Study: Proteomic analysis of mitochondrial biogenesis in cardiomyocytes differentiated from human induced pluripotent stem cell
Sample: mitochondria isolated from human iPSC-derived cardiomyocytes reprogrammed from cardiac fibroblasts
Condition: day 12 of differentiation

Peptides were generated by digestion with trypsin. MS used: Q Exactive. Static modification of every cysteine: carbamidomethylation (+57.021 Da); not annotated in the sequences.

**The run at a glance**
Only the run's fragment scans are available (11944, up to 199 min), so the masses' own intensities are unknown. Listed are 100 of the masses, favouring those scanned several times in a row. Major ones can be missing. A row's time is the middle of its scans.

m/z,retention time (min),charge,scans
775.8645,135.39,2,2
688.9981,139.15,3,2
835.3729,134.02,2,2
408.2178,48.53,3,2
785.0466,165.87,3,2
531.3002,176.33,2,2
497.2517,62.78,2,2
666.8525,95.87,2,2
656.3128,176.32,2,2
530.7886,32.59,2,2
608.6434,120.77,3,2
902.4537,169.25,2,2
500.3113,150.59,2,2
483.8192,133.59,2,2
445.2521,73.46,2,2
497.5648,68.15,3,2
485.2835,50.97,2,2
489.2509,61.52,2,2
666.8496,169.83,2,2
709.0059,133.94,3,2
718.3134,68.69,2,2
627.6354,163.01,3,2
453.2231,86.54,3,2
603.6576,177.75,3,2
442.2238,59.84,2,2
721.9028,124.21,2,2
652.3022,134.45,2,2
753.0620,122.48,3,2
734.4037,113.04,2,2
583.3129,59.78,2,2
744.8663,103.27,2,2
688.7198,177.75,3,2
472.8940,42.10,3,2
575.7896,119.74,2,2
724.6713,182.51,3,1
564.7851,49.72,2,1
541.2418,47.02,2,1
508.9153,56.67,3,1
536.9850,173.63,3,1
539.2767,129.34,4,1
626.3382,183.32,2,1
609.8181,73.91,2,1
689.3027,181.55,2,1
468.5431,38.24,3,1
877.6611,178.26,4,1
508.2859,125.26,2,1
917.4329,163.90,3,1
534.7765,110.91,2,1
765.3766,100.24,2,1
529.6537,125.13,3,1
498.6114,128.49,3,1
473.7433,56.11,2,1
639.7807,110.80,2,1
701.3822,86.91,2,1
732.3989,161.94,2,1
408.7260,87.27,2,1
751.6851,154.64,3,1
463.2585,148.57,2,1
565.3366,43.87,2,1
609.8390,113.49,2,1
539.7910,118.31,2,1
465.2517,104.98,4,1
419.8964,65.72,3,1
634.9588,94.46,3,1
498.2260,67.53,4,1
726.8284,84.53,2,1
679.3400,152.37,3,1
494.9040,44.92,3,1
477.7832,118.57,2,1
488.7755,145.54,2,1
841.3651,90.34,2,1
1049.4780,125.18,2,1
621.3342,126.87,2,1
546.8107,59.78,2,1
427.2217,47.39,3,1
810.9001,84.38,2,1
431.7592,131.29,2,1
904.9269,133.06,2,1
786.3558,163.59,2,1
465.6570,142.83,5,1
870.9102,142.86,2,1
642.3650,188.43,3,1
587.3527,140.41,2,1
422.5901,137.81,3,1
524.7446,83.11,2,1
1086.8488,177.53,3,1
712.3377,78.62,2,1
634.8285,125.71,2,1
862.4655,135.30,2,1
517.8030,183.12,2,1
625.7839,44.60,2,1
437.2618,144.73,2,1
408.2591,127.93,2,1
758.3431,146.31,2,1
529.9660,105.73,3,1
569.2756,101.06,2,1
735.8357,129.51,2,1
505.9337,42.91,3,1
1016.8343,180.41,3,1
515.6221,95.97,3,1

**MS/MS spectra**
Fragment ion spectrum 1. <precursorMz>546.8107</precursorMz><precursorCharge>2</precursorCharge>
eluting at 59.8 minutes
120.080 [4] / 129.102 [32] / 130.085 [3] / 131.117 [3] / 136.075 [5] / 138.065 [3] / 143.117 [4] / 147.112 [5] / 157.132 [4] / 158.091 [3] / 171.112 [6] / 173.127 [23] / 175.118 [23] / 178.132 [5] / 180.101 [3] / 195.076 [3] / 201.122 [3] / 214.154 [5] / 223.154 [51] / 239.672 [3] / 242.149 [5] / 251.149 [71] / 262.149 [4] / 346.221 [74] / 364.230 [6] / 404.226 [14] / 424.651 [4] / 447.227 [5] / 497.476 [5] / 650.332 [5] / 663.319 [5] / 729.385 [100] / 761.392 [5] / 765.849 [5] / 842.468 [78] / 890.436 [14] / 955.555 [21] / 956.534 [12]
What each peak is: 158.09: y1-NH3, 175.12: y1, 223.15: a2, 251.15: b2, 346.22: b3-H2O, 364.23: b3, 404.23: y3, 729.39: y6, 842.47: y7, 955.56: y8
Candidate peptides: {"HLLPVETQR": "almost certain, 99%"}
Protein: Cytoplasmic dynein 1 heavy chain 1 (DYNC1H1, Q14204)

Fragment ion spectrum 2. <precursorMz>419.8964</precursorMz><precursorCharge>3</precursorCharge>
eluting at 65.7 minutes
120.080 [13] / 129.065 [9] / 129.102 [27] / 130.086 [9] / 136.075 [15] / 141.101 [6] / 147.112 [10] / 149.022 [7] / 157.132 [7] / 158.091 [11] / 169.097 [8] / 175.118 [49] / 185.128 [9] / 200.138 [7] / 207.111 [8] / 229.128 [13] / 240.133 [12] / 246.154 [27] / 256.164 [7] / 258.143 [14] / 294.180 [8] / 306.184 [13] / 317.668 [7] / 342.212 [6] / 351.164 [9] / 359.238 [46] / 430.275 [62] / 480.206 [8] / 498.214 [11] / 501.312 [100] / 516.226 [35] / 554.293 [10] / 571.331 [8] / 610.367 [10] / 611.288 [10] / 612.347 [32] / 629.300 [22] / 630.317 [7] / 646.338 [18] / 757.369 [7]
What each peak is: 157.13: int(AL-CO), 158.09: y1-NH3, 175.12: y1, 185.13: int(AL), 229.13: y2-NH3, 240.13: b2-H2O, 246.15: y2, 256.16: int(AAL), 258.14: b2, 342.21: y3-NH3, 359.24: y3, 430.28: y4, 498.21: b4-H2O, 501.31: y5, 516.23: b4, 612.35: y6-NH3, 757.37: b6
Candidate peptides: {"KEEELQAALAR": "almost certain, 99%"}
Protein: Myosin-9 (MYH9, P35579) (or a close relative)

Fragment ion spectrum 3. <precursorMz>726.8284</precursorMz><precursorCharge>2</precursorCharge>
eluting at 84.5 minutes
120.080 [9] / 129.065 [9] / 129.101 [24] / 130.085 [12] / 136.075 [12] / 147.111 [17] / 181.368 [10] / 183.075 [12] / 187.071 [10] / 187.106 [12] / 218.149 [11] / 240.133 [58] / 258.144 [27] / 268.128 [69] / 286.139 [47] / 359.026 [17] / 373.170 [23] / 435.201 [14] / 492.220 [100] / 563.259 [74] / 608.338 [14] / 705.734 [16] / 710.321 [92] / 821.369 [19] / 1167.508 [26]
What each peak is: 120.08: immonium F, 129.07: int(AG), 129.10: y1-H2O, 130.09: y1-NH3, 147.11: y1, 187.07: b2, 187.11: int(SV), 218.15: y2, 258.14: a3, 268.13: b3-H2O, 286.14: b3, 373.17: b4, 435.20: y4, 492.22: y5, 563.26: y6, 710.32: y7, 821.37: y8-NH3, 1167.51: y11
Candidate peptides: {"(+42.01)-GSVSNQQFAGGCAK": "almost certain, 99%"}
Protein: Protein lin-28 homolog A (LIN28A, Q9H9Z2)

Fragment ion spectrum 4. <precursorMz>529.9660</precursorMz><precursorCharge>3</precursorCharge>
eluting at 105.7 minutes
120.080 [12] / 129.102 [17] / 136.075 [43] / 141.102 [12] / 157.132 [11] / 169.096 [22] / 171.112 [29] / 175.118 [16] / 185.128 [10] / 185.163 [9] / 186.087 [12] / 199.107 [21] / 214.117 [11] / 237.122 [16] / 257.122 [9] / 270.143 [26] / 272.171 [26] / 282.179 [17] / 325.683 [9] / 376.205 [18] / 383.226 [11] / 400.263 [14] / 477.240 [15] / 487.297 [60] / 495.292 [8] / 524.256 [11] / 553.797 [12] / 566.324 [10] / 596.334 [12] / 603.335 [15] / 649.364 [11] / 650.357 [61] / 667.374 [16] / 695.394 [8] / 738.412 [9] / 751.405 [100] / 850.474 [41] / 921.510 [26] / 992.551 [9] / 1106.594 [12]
What each peak is: 136.08: immonium Y, 141.10: int(PA-CO), 157.13: int(AL-CO), 169.10: int(PA), 171.11: a2, 175.12: y1, 185.13: int(AL), 186.09: int(NA), 199.11: b2, 214.12: int(VN), 257.12: int(NAA), 270.14: b3, 272.17: y2, 282.18: int(PAL), 325.68: y5^2+, 376.21: y6^2+, 383.23: b4, 400.26: y3, 487.30: y4, 495.29: int(PALVN), 553.80: y10^2+, 566.32: int(PALVNA), 596.33: b6, 603.34: y11^2+, 649.36: b7-H2O, 650.36: y5, 667.37: b7, 695.39: y13^2+, 738.41: b8, 751.41: y6, 850.47: y7, 921.51: y8, 992.55: y9, 1106.59: y10
Candidate peptides: {"TPALVNAAVTYSKPR": "almost certain, 99%"}
Protein: ATP synthase F(0) complex subunit g, mitochondrial (ATP5MG, O75964)

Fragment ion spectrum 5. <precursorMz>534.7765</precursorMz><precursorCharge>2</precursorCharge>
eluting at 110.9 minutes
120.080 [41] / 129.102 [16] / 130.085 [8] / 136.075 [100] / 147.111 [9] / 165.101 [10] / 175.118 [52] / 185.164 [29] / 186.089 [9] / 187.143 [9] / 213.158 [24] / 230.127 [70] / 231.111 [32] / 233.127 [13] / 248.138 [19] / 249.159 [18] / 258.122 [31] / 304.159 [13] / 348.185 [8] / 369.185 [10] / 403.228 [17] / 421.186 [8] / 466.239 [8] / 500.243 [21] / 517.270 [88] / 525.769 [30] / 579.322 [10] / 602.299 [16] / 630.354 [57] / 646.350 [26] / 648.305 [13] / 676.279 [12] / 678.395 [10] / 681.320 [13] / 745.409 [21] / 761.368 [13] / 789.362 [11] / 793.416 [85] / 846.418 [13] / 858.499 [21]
What each peak is: 120.08: immonium F, 136.08: immonium Y, 175.12: y1, 248.14: a2, 258.12: b2-H2O, 304.16: y2, 403.23: y3, 421.19: b3-H2O, 500.24: y4-NH3, 517.27: y4, 525.77: precursor-H2O^2+, 630.35: y5, 648.31: b5-H2O, 793.42: y6
Candidate peptides: {"QFYINVER": "almost certain, 99%"}
Protein: Eukaryotic initiation factor 4A-I (EIF4A1, P60842) (or a close relative)

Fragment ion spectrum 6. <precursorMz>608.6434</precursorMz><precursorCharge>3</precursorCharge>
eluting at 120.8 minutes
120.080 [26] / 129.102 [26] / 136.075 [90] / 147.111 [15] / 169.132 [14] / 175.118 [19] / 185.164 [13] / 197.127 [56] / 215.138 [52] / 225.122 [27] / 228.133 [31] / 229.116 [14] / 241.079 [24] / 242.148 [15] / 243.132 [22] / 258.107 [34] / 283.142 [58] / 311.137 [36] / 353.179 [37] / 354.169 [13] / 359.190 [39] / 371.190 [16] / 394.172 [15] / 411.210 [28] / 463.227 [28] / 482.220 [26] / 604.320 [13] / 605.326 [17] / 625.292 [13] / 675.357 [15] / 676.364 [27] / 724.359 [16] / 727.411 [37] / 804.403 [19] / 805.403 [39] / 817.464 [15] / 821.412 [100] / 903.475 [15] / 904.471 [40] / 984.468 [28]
What each peak is: 129.10: y1-H2O, 136.08: immonium Y, 147.11: y1, 169.13: int(PV-CO), 197.13: int(PV), 215.14: a2, 225.12: b2-H2O, 228.13: int(VQ), 229.12: int(VE), 242.15: int(LQ), 243.13: b2, 258.11: int(QE), 353.18: b3-H2O, 354.17: b3-NH3, 359.19: y3, 371.19: b3, 411.21: y7^2+, 463.23: int(PVEH), 482.22: b4-H2O, 625.29: y5, 724.36: y6, 821.41: y7, 984.47: y8
Candidate peptides: {"ELQELVQYPVEHPDK": "almost certain, 99%"}
Protein: Transitional endoplasmic reticulum ATPase (VCP, P55072)

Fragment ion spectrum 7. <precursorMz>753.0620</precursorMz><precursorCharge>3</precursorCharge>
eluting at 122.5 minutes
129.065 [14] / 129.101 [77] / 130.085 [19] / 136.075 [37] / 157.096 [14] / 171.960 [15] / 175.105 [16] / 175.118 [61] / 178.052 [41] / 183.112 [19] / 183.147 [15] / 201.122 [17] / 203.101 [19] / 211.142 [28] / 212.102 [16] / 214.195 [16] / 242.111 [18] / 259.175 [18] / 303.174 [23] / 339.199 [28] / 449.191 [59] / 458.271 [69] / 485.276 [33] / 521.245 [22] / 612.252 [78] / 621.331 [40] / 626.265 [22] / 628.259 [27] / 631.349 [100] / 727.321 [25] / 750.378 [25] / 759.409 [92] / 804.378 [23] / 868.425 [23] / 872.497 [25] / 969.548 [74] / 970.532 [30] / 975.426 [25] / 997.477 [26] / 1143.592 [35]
What each peak is: 175.12: y1, 214.20: a2, 303.17: y2, 339.20: int(PLQ), 485.28: y8^2+, 631.35: y5, 759.41: y6, 872.50: y7, 969.55: y8, 997.48: b9-H2O, 1143.59: y10
Candidate peptides: {"LKETIDNNSVSSPLQSLQQR": "highly likely, 90%"}
Protein: Eukaryotic translation initiation factor 3 subunit E (EIF3E, P60228)

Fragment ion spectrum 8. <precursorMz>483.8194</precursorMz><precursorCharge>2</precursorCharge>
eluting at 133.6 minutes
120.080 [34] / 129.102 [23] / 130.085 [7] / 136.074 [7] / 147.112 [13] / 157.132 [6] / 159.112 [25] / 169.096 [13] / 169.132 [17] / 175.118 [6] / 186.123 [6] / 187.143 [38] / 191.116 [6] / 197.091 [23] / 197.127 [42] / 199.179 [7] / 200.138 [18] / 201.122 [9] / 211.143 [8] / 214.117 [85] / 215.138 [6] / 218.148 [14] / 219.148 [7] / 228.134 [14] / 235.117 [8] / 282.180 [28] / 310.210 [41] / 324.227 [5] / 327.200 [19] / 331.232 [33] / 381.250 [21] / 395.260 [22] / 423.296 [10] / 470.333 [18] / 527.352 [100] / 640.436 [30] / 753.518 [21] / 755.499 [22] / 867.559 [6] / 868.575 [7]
What each peak is: 129.10: y1-H2O, 130.09: y1-NH3, 147.11: y1, 169.13: int(PV-CO), 186.12: a2, 197.09: b2-NH3, 197.13: int(PV), 200.14: y2-H2O, 201.12: y2-NH3, 211.14: int(IP), 214.12: b2, 218.15: y2, 228.13: int(NI), 310.21: int(IPV), 324.23: int(IIP), 327.20: b3, 331.23: y3, 381.25: int(PVIA), 423.30: int(IIPV), 527.35: y5, 640.44: y6, 753.52: y7, 867.56: y8
Candidate peptides: {"VNIIPVIAK": "almost certain, 99%"}
Protein: Septin-10 (SEPTIN10, Q9P0V9) (or a close relative)

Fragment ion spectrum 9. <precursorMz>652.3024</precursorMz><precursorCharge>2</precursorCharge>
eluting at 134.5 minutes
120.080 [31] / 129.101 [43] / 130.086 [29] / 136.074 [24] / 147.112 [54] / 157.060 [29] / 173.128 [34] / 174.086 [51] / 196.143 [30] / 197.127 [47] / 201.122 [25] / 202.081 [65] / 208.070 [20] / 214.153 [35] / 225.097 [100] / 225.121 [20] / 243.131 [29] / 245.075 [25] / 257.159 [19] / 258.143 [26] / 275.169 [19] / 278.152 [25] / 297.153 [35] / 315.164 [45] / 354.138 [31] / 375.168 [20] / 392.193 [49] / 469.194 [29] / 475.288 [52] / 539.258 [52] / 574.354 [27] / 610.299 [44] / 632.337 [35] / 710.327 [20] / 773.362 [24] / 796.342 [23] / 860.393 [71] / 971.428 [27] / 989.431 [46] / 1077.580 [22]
What each peak is: 120.08: immonium F, 129.10: y1-H2O, 130.09: y1-NH3, 136.07: immonium Y, 147.11: y1, 173.13: int(SL-CO), 174.09: a2, 201.12: int(SL), 202.08: b2, 225.12: int(LE-H2O), 243.13: int(LE), 278.15: y2, 297.15: b3-H2O, 315.16: b3, 375.17: y3-NH3, 392.19: y3, 539.26: y4, 610.30: y5, 773.36: y6, 860.39: y7, 971.43: y8-H2O, 989.43: y8
Candidate peptides: {"NSLESYAFNMK": "almost certain, 99%"}
Protein: Heat shock cognate 71 kDa protein (HSPA8, P11142)

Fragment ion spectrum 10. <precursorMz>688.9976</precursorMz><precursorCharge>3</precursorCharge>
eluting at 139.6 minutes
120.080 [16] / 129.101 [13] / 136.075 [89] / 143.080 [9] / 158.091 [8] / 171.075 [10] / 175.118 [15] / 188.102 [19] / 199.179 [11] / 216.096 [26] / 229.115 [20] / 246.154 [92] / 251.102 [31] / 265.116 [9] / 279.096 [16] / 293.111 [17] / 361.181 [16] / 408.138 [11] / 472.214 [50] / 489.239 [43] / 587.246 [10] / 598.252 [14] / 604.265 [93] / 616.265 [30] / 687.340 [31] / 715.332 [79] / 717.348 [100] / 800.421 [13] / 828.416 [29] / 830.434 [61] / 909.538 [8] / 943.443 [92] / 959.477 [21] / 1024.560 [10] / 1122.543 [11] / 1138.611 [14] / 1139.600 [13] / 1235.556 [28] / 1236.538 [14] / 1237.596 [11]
What each peak is: 136.08: immonium Y, 158.09: y1-NH3, 175.12: y1, 229.12: int(ID), 246.15: y2, 251.10: int(DY-CO), 265.12: int(YE-CO), 279.10: int(DY), 293.11: int(YE), 361.18: y3, 408.14: int(DYE), 472.21: b4, 489.24: y4, 598.25: b6-H2O, 604.27: y5, 616.27: b6, 687.34: a7, 715.33: b7, 717.35: y6, 800.42: a8, 828.42: b8, 830.43: y7, 943.44: b9, 959.48: y8, 1122.54: y9, 1235.56: b11
Candidate peptides: {"RAEDGSVIDYELIDQDAR": "almost certain, 99%"}
Protein: Annexin A2 (ANXA2, P07355)

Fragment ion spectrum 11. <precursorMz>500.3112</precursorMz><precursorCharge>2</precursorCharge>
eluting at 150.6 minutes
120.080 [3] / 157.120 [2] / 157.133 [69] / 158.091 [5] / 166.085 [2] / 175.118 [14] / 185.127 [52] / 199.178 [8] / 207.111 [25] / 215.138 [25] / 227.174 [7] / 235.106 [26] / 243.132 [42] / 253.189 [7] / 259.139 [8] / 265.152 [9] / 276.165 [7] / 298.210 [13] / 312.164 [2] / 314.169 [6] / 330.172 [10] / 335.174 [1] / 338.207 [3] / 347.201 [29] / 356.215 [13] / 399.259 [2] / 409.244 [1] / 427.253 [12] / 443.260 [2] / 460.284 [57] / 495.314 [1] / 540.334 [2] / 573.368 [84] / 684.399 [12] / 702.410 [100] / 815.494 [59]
What each peak is: 157.13: a2, 158.09: y1-NH3, 175.12: y1, 185.13: b2, 199.18: int(LI-CO), 215.14: int(IE-CO), 227.17: int(LI), 243.13: int(IE), 259.14: y2-NH3, 276.17: y2, 298.21: b3, 330.17: y3-NH3, 338.21: int(LIE-H2O), 347.20: y3, 356.22: int(LIE), 399.26: a4, 409.24: b4-H2O, 427.25: b4, 443.26: y4-NH3, 460.28: y4, 540.33: b5, 573.37: y5, 684.40: y6-H2O, 702.41: y6, 815.49: y7
Candidate peptides: {"ALIEILATR": "almost certain, 99%"}
Protein: Annexin A6 (ANXA6, P08133)

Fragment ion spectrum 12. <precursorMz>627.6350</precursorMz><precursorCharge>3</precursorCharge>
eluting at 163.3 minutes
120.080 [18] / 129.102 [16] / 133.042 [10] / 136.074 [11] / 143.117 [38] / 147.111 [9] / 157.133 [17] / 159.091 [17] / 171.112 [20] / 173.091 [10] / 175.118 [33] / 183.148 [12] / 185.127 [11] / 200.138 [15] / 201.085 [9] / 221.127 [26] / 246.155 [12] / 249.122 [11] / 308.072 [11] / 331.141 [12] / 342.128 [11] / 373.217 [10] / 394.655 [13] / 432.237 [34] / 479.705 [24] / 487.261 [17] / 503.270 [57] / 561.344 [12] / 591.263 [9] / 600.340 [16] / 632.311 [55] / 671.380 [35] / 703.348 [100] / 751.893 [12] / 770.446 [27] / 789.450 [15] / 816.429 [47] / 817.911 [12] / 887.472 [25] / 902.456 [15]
What each peak is: 133.04: immonium C(cam), 143.12: a2, 157.13: int(AI-CO), 159.09: immonium W, 171.11: b2, 173.09: int(TA), 175.12: y1, 185.13: int(AI), 201.09: int(AE), 246.16: y2, 308.07: int(CM(+15.99)), 331.14: b3, 432.24: y3, 503.27: y4, 591.26: b5, 632.31: y5, 703.35: y6, 816.43: y7, 887.47: y8
Candidate peptides: {"AVCM(+15.99)LSNTTAIAEAWAR": "almost certain, 99%"}
Protein: Tubulin alpha-1A chain (TUBA1A, Q71U36) (or a close relative)

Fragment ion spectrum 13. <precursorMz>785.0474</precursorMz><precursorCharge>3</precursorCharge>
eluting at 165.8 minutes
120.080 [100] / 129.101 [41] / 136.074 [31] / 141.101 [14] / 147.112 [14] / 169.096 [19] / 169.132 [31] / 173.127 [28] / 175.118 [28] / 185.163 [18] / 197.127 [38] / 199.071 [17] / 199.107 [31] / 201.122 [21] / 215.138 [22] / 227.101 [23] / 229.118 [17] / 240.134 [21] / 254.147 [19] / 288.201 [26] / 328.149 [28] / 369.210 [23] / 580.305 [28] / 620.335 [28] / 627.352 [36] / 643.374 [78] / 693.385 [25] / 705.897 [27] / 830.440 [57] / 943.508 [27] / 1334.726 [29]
What each peak is: 136.07: immonium Y, 175.12: y1, 254.15: int(VGP), 288.20: y2, 328.15: int(PET), 580.31: y4, 627.35: y10^2+, 693.39: y5, 830.44: y6
Candidate peptides: {"ENPETEEDVGPVVQHIYELR": "highly likely, 90%"}
Protein: Integrin alpha-V (ITGAV, P06756)

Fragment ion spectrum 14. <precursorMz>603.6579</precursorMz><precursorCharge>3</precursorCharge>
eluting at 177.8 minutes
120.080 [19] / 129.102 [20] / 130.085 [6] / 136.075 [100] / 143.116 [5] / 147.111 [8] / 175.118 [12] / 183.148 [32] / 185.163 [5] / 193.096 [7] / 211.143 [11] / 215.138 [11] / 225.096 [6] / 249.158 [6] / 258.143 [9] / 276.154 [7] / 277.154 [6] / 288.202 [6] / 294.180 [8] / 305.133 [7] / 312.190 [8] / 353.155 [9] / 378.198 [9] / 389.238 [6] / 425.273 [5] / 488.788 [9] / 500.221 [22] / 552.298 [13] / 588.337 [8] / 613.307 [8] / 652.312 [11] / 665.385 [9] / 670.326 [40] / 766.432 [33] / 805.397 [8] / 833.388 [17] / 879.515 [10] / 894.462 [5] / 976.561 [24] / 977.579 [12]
What each peak is: 120.08: immonium F, 129.10: y1-H2O, 130.09: y1-NH3, 136.08: immonium Y, 147.11: y1, 183.15: int(PI-CO), 211.14: int(PI), 215.14: int(IT), 225.10: b2, 249.16: int(LY-CO), 258.14: y2-H2O, 276.15: y2, 277.15: int(LY), 294.18: int(PIT-H2O), 312.19: int(PIT), 353.16: b3, 378.20: int(TLY), 389.24: y3, 425.27: int(PITL), 488.79: y8^2+, 500.22: b4, 552.30: y4, 588.34: int(PITLY), 613.31: b5, 652.31: b6-H2O, 665.39: y5, 670.33: b6, 766.43: y6, 805.40: a7, 833.39: b7, 879.52: y7, 976.56: y8
Candidate peptides: {"HSQFIGYPITLYLEK": "about even, 50%", "HSQFLGYPITLYLEK": "about even, 50%"}
Protein: Heat shock protein HSP 90-beta (HSP90AB1, P08238) (or a close relative)

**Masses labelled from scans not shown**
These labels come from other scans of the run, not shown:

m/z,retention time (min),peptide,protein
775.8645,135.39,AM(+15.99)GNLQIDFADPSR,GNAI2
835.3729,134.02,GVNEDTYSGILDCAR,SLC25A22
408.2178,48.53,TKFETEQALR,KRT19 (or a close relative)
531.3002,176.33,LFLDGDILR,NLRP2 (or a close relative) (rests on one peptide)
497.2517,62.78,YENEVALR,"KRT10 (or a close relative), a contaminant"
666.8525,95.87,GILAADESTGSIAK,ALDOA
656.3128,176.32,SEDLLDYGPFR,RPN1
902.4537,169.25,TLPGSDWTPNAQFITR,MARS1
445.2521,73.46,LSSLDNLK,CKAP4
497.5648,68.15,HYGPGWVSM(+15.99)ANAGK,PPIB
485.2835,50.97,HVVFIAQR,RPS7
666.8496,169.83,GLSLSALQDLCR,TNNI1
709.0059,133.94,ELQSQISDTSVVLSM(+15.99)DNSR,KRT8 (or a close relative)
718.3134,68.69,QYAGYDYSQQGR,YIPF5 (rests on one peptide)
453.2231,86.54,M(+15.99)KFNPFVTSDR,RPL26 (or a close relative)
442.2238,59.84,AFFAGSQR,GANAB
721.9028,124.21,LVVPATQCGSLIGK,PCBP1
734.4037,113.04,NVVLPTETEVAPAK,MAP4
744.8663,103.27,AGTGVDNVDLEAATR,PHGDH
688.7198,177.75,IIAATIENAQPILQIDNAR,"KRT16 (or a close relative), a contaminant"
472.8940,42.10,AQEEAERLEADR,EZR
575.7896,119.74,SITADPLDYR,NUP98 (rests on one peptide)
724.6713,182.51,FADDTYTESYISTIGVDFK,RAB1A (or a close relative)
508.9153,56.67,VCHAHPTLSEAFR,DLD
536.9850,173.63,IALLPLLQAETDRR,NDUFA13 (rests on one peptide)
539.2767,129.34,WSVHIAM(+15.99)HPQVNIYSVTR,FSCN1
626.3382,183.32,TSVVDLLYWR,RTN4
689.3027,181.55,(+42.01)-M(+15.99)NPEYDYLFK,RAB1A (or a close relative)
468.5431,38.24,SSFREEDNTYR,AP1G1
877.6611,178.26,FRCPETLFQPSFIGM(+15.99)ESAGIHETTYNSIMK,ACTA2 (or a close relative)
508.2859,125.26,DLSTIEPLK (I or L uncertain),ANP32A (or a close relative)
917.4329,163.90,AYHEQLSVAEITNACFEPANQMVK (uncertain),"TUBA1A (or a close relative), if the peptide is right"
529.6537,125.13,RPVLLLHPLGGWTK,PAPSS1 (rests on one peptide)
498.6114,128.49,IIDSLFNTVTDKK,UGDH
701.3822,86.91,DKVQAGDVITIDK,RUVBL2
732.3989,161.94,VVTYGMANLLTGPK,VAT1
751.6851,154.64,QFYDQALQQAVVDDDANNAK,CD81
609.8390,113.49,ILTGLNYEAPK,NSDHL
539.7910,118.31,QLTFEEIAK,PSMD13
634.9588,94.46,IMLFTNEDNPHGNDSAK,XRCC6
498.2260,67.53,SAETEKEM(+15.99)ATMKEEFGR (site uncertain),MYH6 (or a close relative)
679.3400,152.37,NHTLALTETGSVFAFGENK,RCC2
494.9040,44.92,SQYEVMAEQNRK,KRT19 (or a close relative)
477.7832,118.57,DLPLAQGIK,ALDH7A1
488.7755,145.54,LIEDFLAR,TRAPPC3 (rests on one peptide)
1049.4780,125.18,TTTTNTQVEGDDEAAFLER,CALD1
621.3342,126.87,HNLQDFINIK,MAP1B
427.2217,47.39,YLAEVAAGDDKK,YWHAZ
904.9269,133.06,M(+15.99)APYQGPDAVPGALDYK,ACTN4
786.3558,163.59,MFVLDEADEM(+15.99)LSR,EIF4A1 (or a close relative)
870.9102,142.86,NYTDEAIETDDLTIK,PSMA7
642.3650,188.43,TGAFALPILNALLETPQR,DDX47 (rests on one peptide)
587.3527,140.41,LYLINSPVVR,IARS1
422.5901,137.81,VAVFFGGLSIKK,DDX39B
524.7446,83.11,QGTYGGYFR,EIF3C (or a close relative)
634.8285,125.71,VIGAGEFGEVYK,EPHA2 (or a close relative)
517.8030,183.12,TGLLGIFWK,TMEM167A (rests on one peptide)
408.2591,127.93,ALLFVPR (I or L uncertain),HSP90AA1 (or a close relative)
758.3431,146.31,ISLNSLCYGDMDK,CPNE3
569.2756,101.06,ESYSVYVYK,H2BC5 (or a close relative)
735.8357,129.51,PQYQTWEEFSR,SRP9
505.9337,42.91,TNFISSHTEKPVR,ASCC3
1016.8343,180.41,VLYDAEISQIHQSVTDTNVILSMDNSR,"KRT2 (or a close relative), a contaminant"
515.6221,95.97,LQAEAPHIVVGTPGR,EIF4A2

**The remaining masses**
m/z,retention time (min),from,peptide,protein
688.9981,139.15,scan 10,RAEDGSVIDYELIDQDAR,ANXA2
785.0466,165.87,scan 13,ENPETEEDVGPVVQHIYELR,ITGAV
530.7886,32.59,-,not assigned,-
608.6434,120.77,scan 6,ELQELVQYPVEHPDK,VCP
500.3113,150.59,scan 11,ALIEILATR,ANXA6
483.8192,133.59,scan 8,VNIIPVIAK,SEPTIN10 (or a close relative)
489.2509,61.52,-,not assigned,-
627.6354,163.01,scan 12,AVCM(+15.99)LSNTTAIAEAWAR,TUBA1A (or a close relative)
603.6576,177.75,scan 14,HSQFIGYPITLYLEK (I or L uncertain),HSP90AB1 (or a close relative)
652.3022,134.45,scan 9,NSLESYAFNMK,HSPA8
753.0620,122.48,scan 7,LKETIDNNSVSSPLQSLQQR,EIF3E
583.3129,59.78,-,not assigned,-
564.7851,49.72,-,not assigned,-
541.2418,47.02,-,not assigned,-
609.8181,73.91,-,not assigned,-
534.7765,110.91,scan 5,QFYINVER,EIF4A1 (or a close relative)
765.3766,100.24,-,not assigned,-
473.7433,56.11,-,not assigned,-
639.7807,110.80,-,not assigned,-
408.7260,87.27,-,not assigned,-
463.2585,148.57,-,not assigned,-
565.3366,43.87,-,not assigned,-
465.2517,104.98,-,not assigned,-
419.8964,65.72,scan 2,KEEELQAALAR,MYH9 (or a close relative)
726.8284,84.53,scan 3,(+42.01)-GSVSNQQFAGGCAK,LIN28A
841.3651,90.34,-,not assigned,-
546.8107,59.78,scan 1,HLLPVETQR,DYNC1H1
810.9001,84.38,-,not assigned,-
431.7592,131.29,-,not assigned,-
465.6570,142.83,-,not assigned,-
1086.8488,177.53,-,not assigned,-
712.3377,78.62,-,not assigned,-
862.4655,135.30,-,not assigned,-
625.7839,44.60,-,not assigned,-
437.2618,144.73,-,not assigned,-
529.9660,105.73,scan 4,TPALVNAAVTYSKPR,ATP5MG

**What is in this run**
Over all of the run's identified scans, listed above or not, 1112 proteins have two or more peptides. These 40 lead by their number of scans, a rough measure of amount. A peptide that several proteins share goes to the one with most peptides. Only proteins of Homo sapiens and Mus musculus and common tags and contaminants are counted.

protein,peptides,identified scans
"Actin, cytoplasmic 2 (ACTG1, P63261)",27,129
"Myosin-7 (MYH7, P12883)",68,91
"Filamin-C (FLNC, Q14315)",77,86
"Tubulin beta chain (TUBB, P07437)",29,83
"Keratin, type II cytoskeletal 8 (KRT8, P05787)",38,79
"Myosin-9 (MYH9, P35579)",63,68
"Keratin, type II cytoskeletal 1 (KRT1, P04264), a common contaminant",36,64
"Neuroblast differentiation-associated protein AHNAK (AHNAK, Q09666)",56,61
"Titin (TTN, Q8WZ42)",60,60
"Cytoplasmic dynein 1 heavy chain 1 (DYNC1H1, Q14204)",57,59
"Endoplasmin (HSP90B1, P14625)",42,59
"Endoplasmic reticulum chaperone BiP (HSPA5, P11021)",33,53
"DNA-dependent protein kinase catalytic subunit (PRKDC, P78527)",52,52
"Clathrin heavy chain 1 (CLTC, Q00610)",43,50
"Keratin, type I cytoskeletal 10 (KRT10, P13645), a common contaminant",30,50
"Glyceraldehyde-3-phosphate dehydrogenase (GAPDH, P04406)",19,48
"Annexin A6 (ANXA6, P08133)",35,46
"Heat shock protein HSP 90-beta (HSP90AB1, P08238)",34,45
"Myosin-6 (MYH6, P13533)",31,45
"Annexin A2 (ANXA2, P07355)",26,44
"Tubulin alpha-1A chain (TUBA1A, Q71U36) (or a close relative)",19,44
"60 kDa heat shock protein, mitochondrial (HSPD1, P10809)",33,43
"Keratin, type I cytoskeletal 18 (KRT18, P05783)",27,39
"Elongation factor 1-alpha 1 (EEF1A1, P68104) (or a close relative)",18,39
"Myosin-10 (MYH10, P35580)",33,37
"Elongation factor 2 (EEF2, P13639)",29,37
"ATP synthase F(1) complex subunit beta, mitochondrial (ATP5F1B, P06576)",25,37
"Keratin, type I cytoskeletal 9 (KRT9, P35527), a common contaminant",25,36
"Spectrin alpha chain, non-erythrocytic 1 (SPTAN1, Q13813)",34,35
"ATP synthase F(1) complex subunit alpha, mitochondrial (ATP5F1A, P25705)",22,35
"Serpin H1 (SERPINH1, P50454)",19,35
"Histone H4 (H4C1, P62805)",12,35
"Filamin-A (FLNA, P21333)",34,34
"Vimentin (VIM, P08670)",24,34
"Keratin, type I cytoskeletal 19 (KRT19, P08727)",24,34
"Heat shock cognate 71 kDa protein (HSPA8, P11142)",21,34
"Actin, aortic smooth muscle (ACTA2, P62736) (or a close relative)",13,33
"Fibronectin (FN1, P02751)",28,32
"Neutral alpha-glucosidase AB (GANAB, Q14697)",26,32
"Myoferlin (MYOF, Q9NZM1)",31,31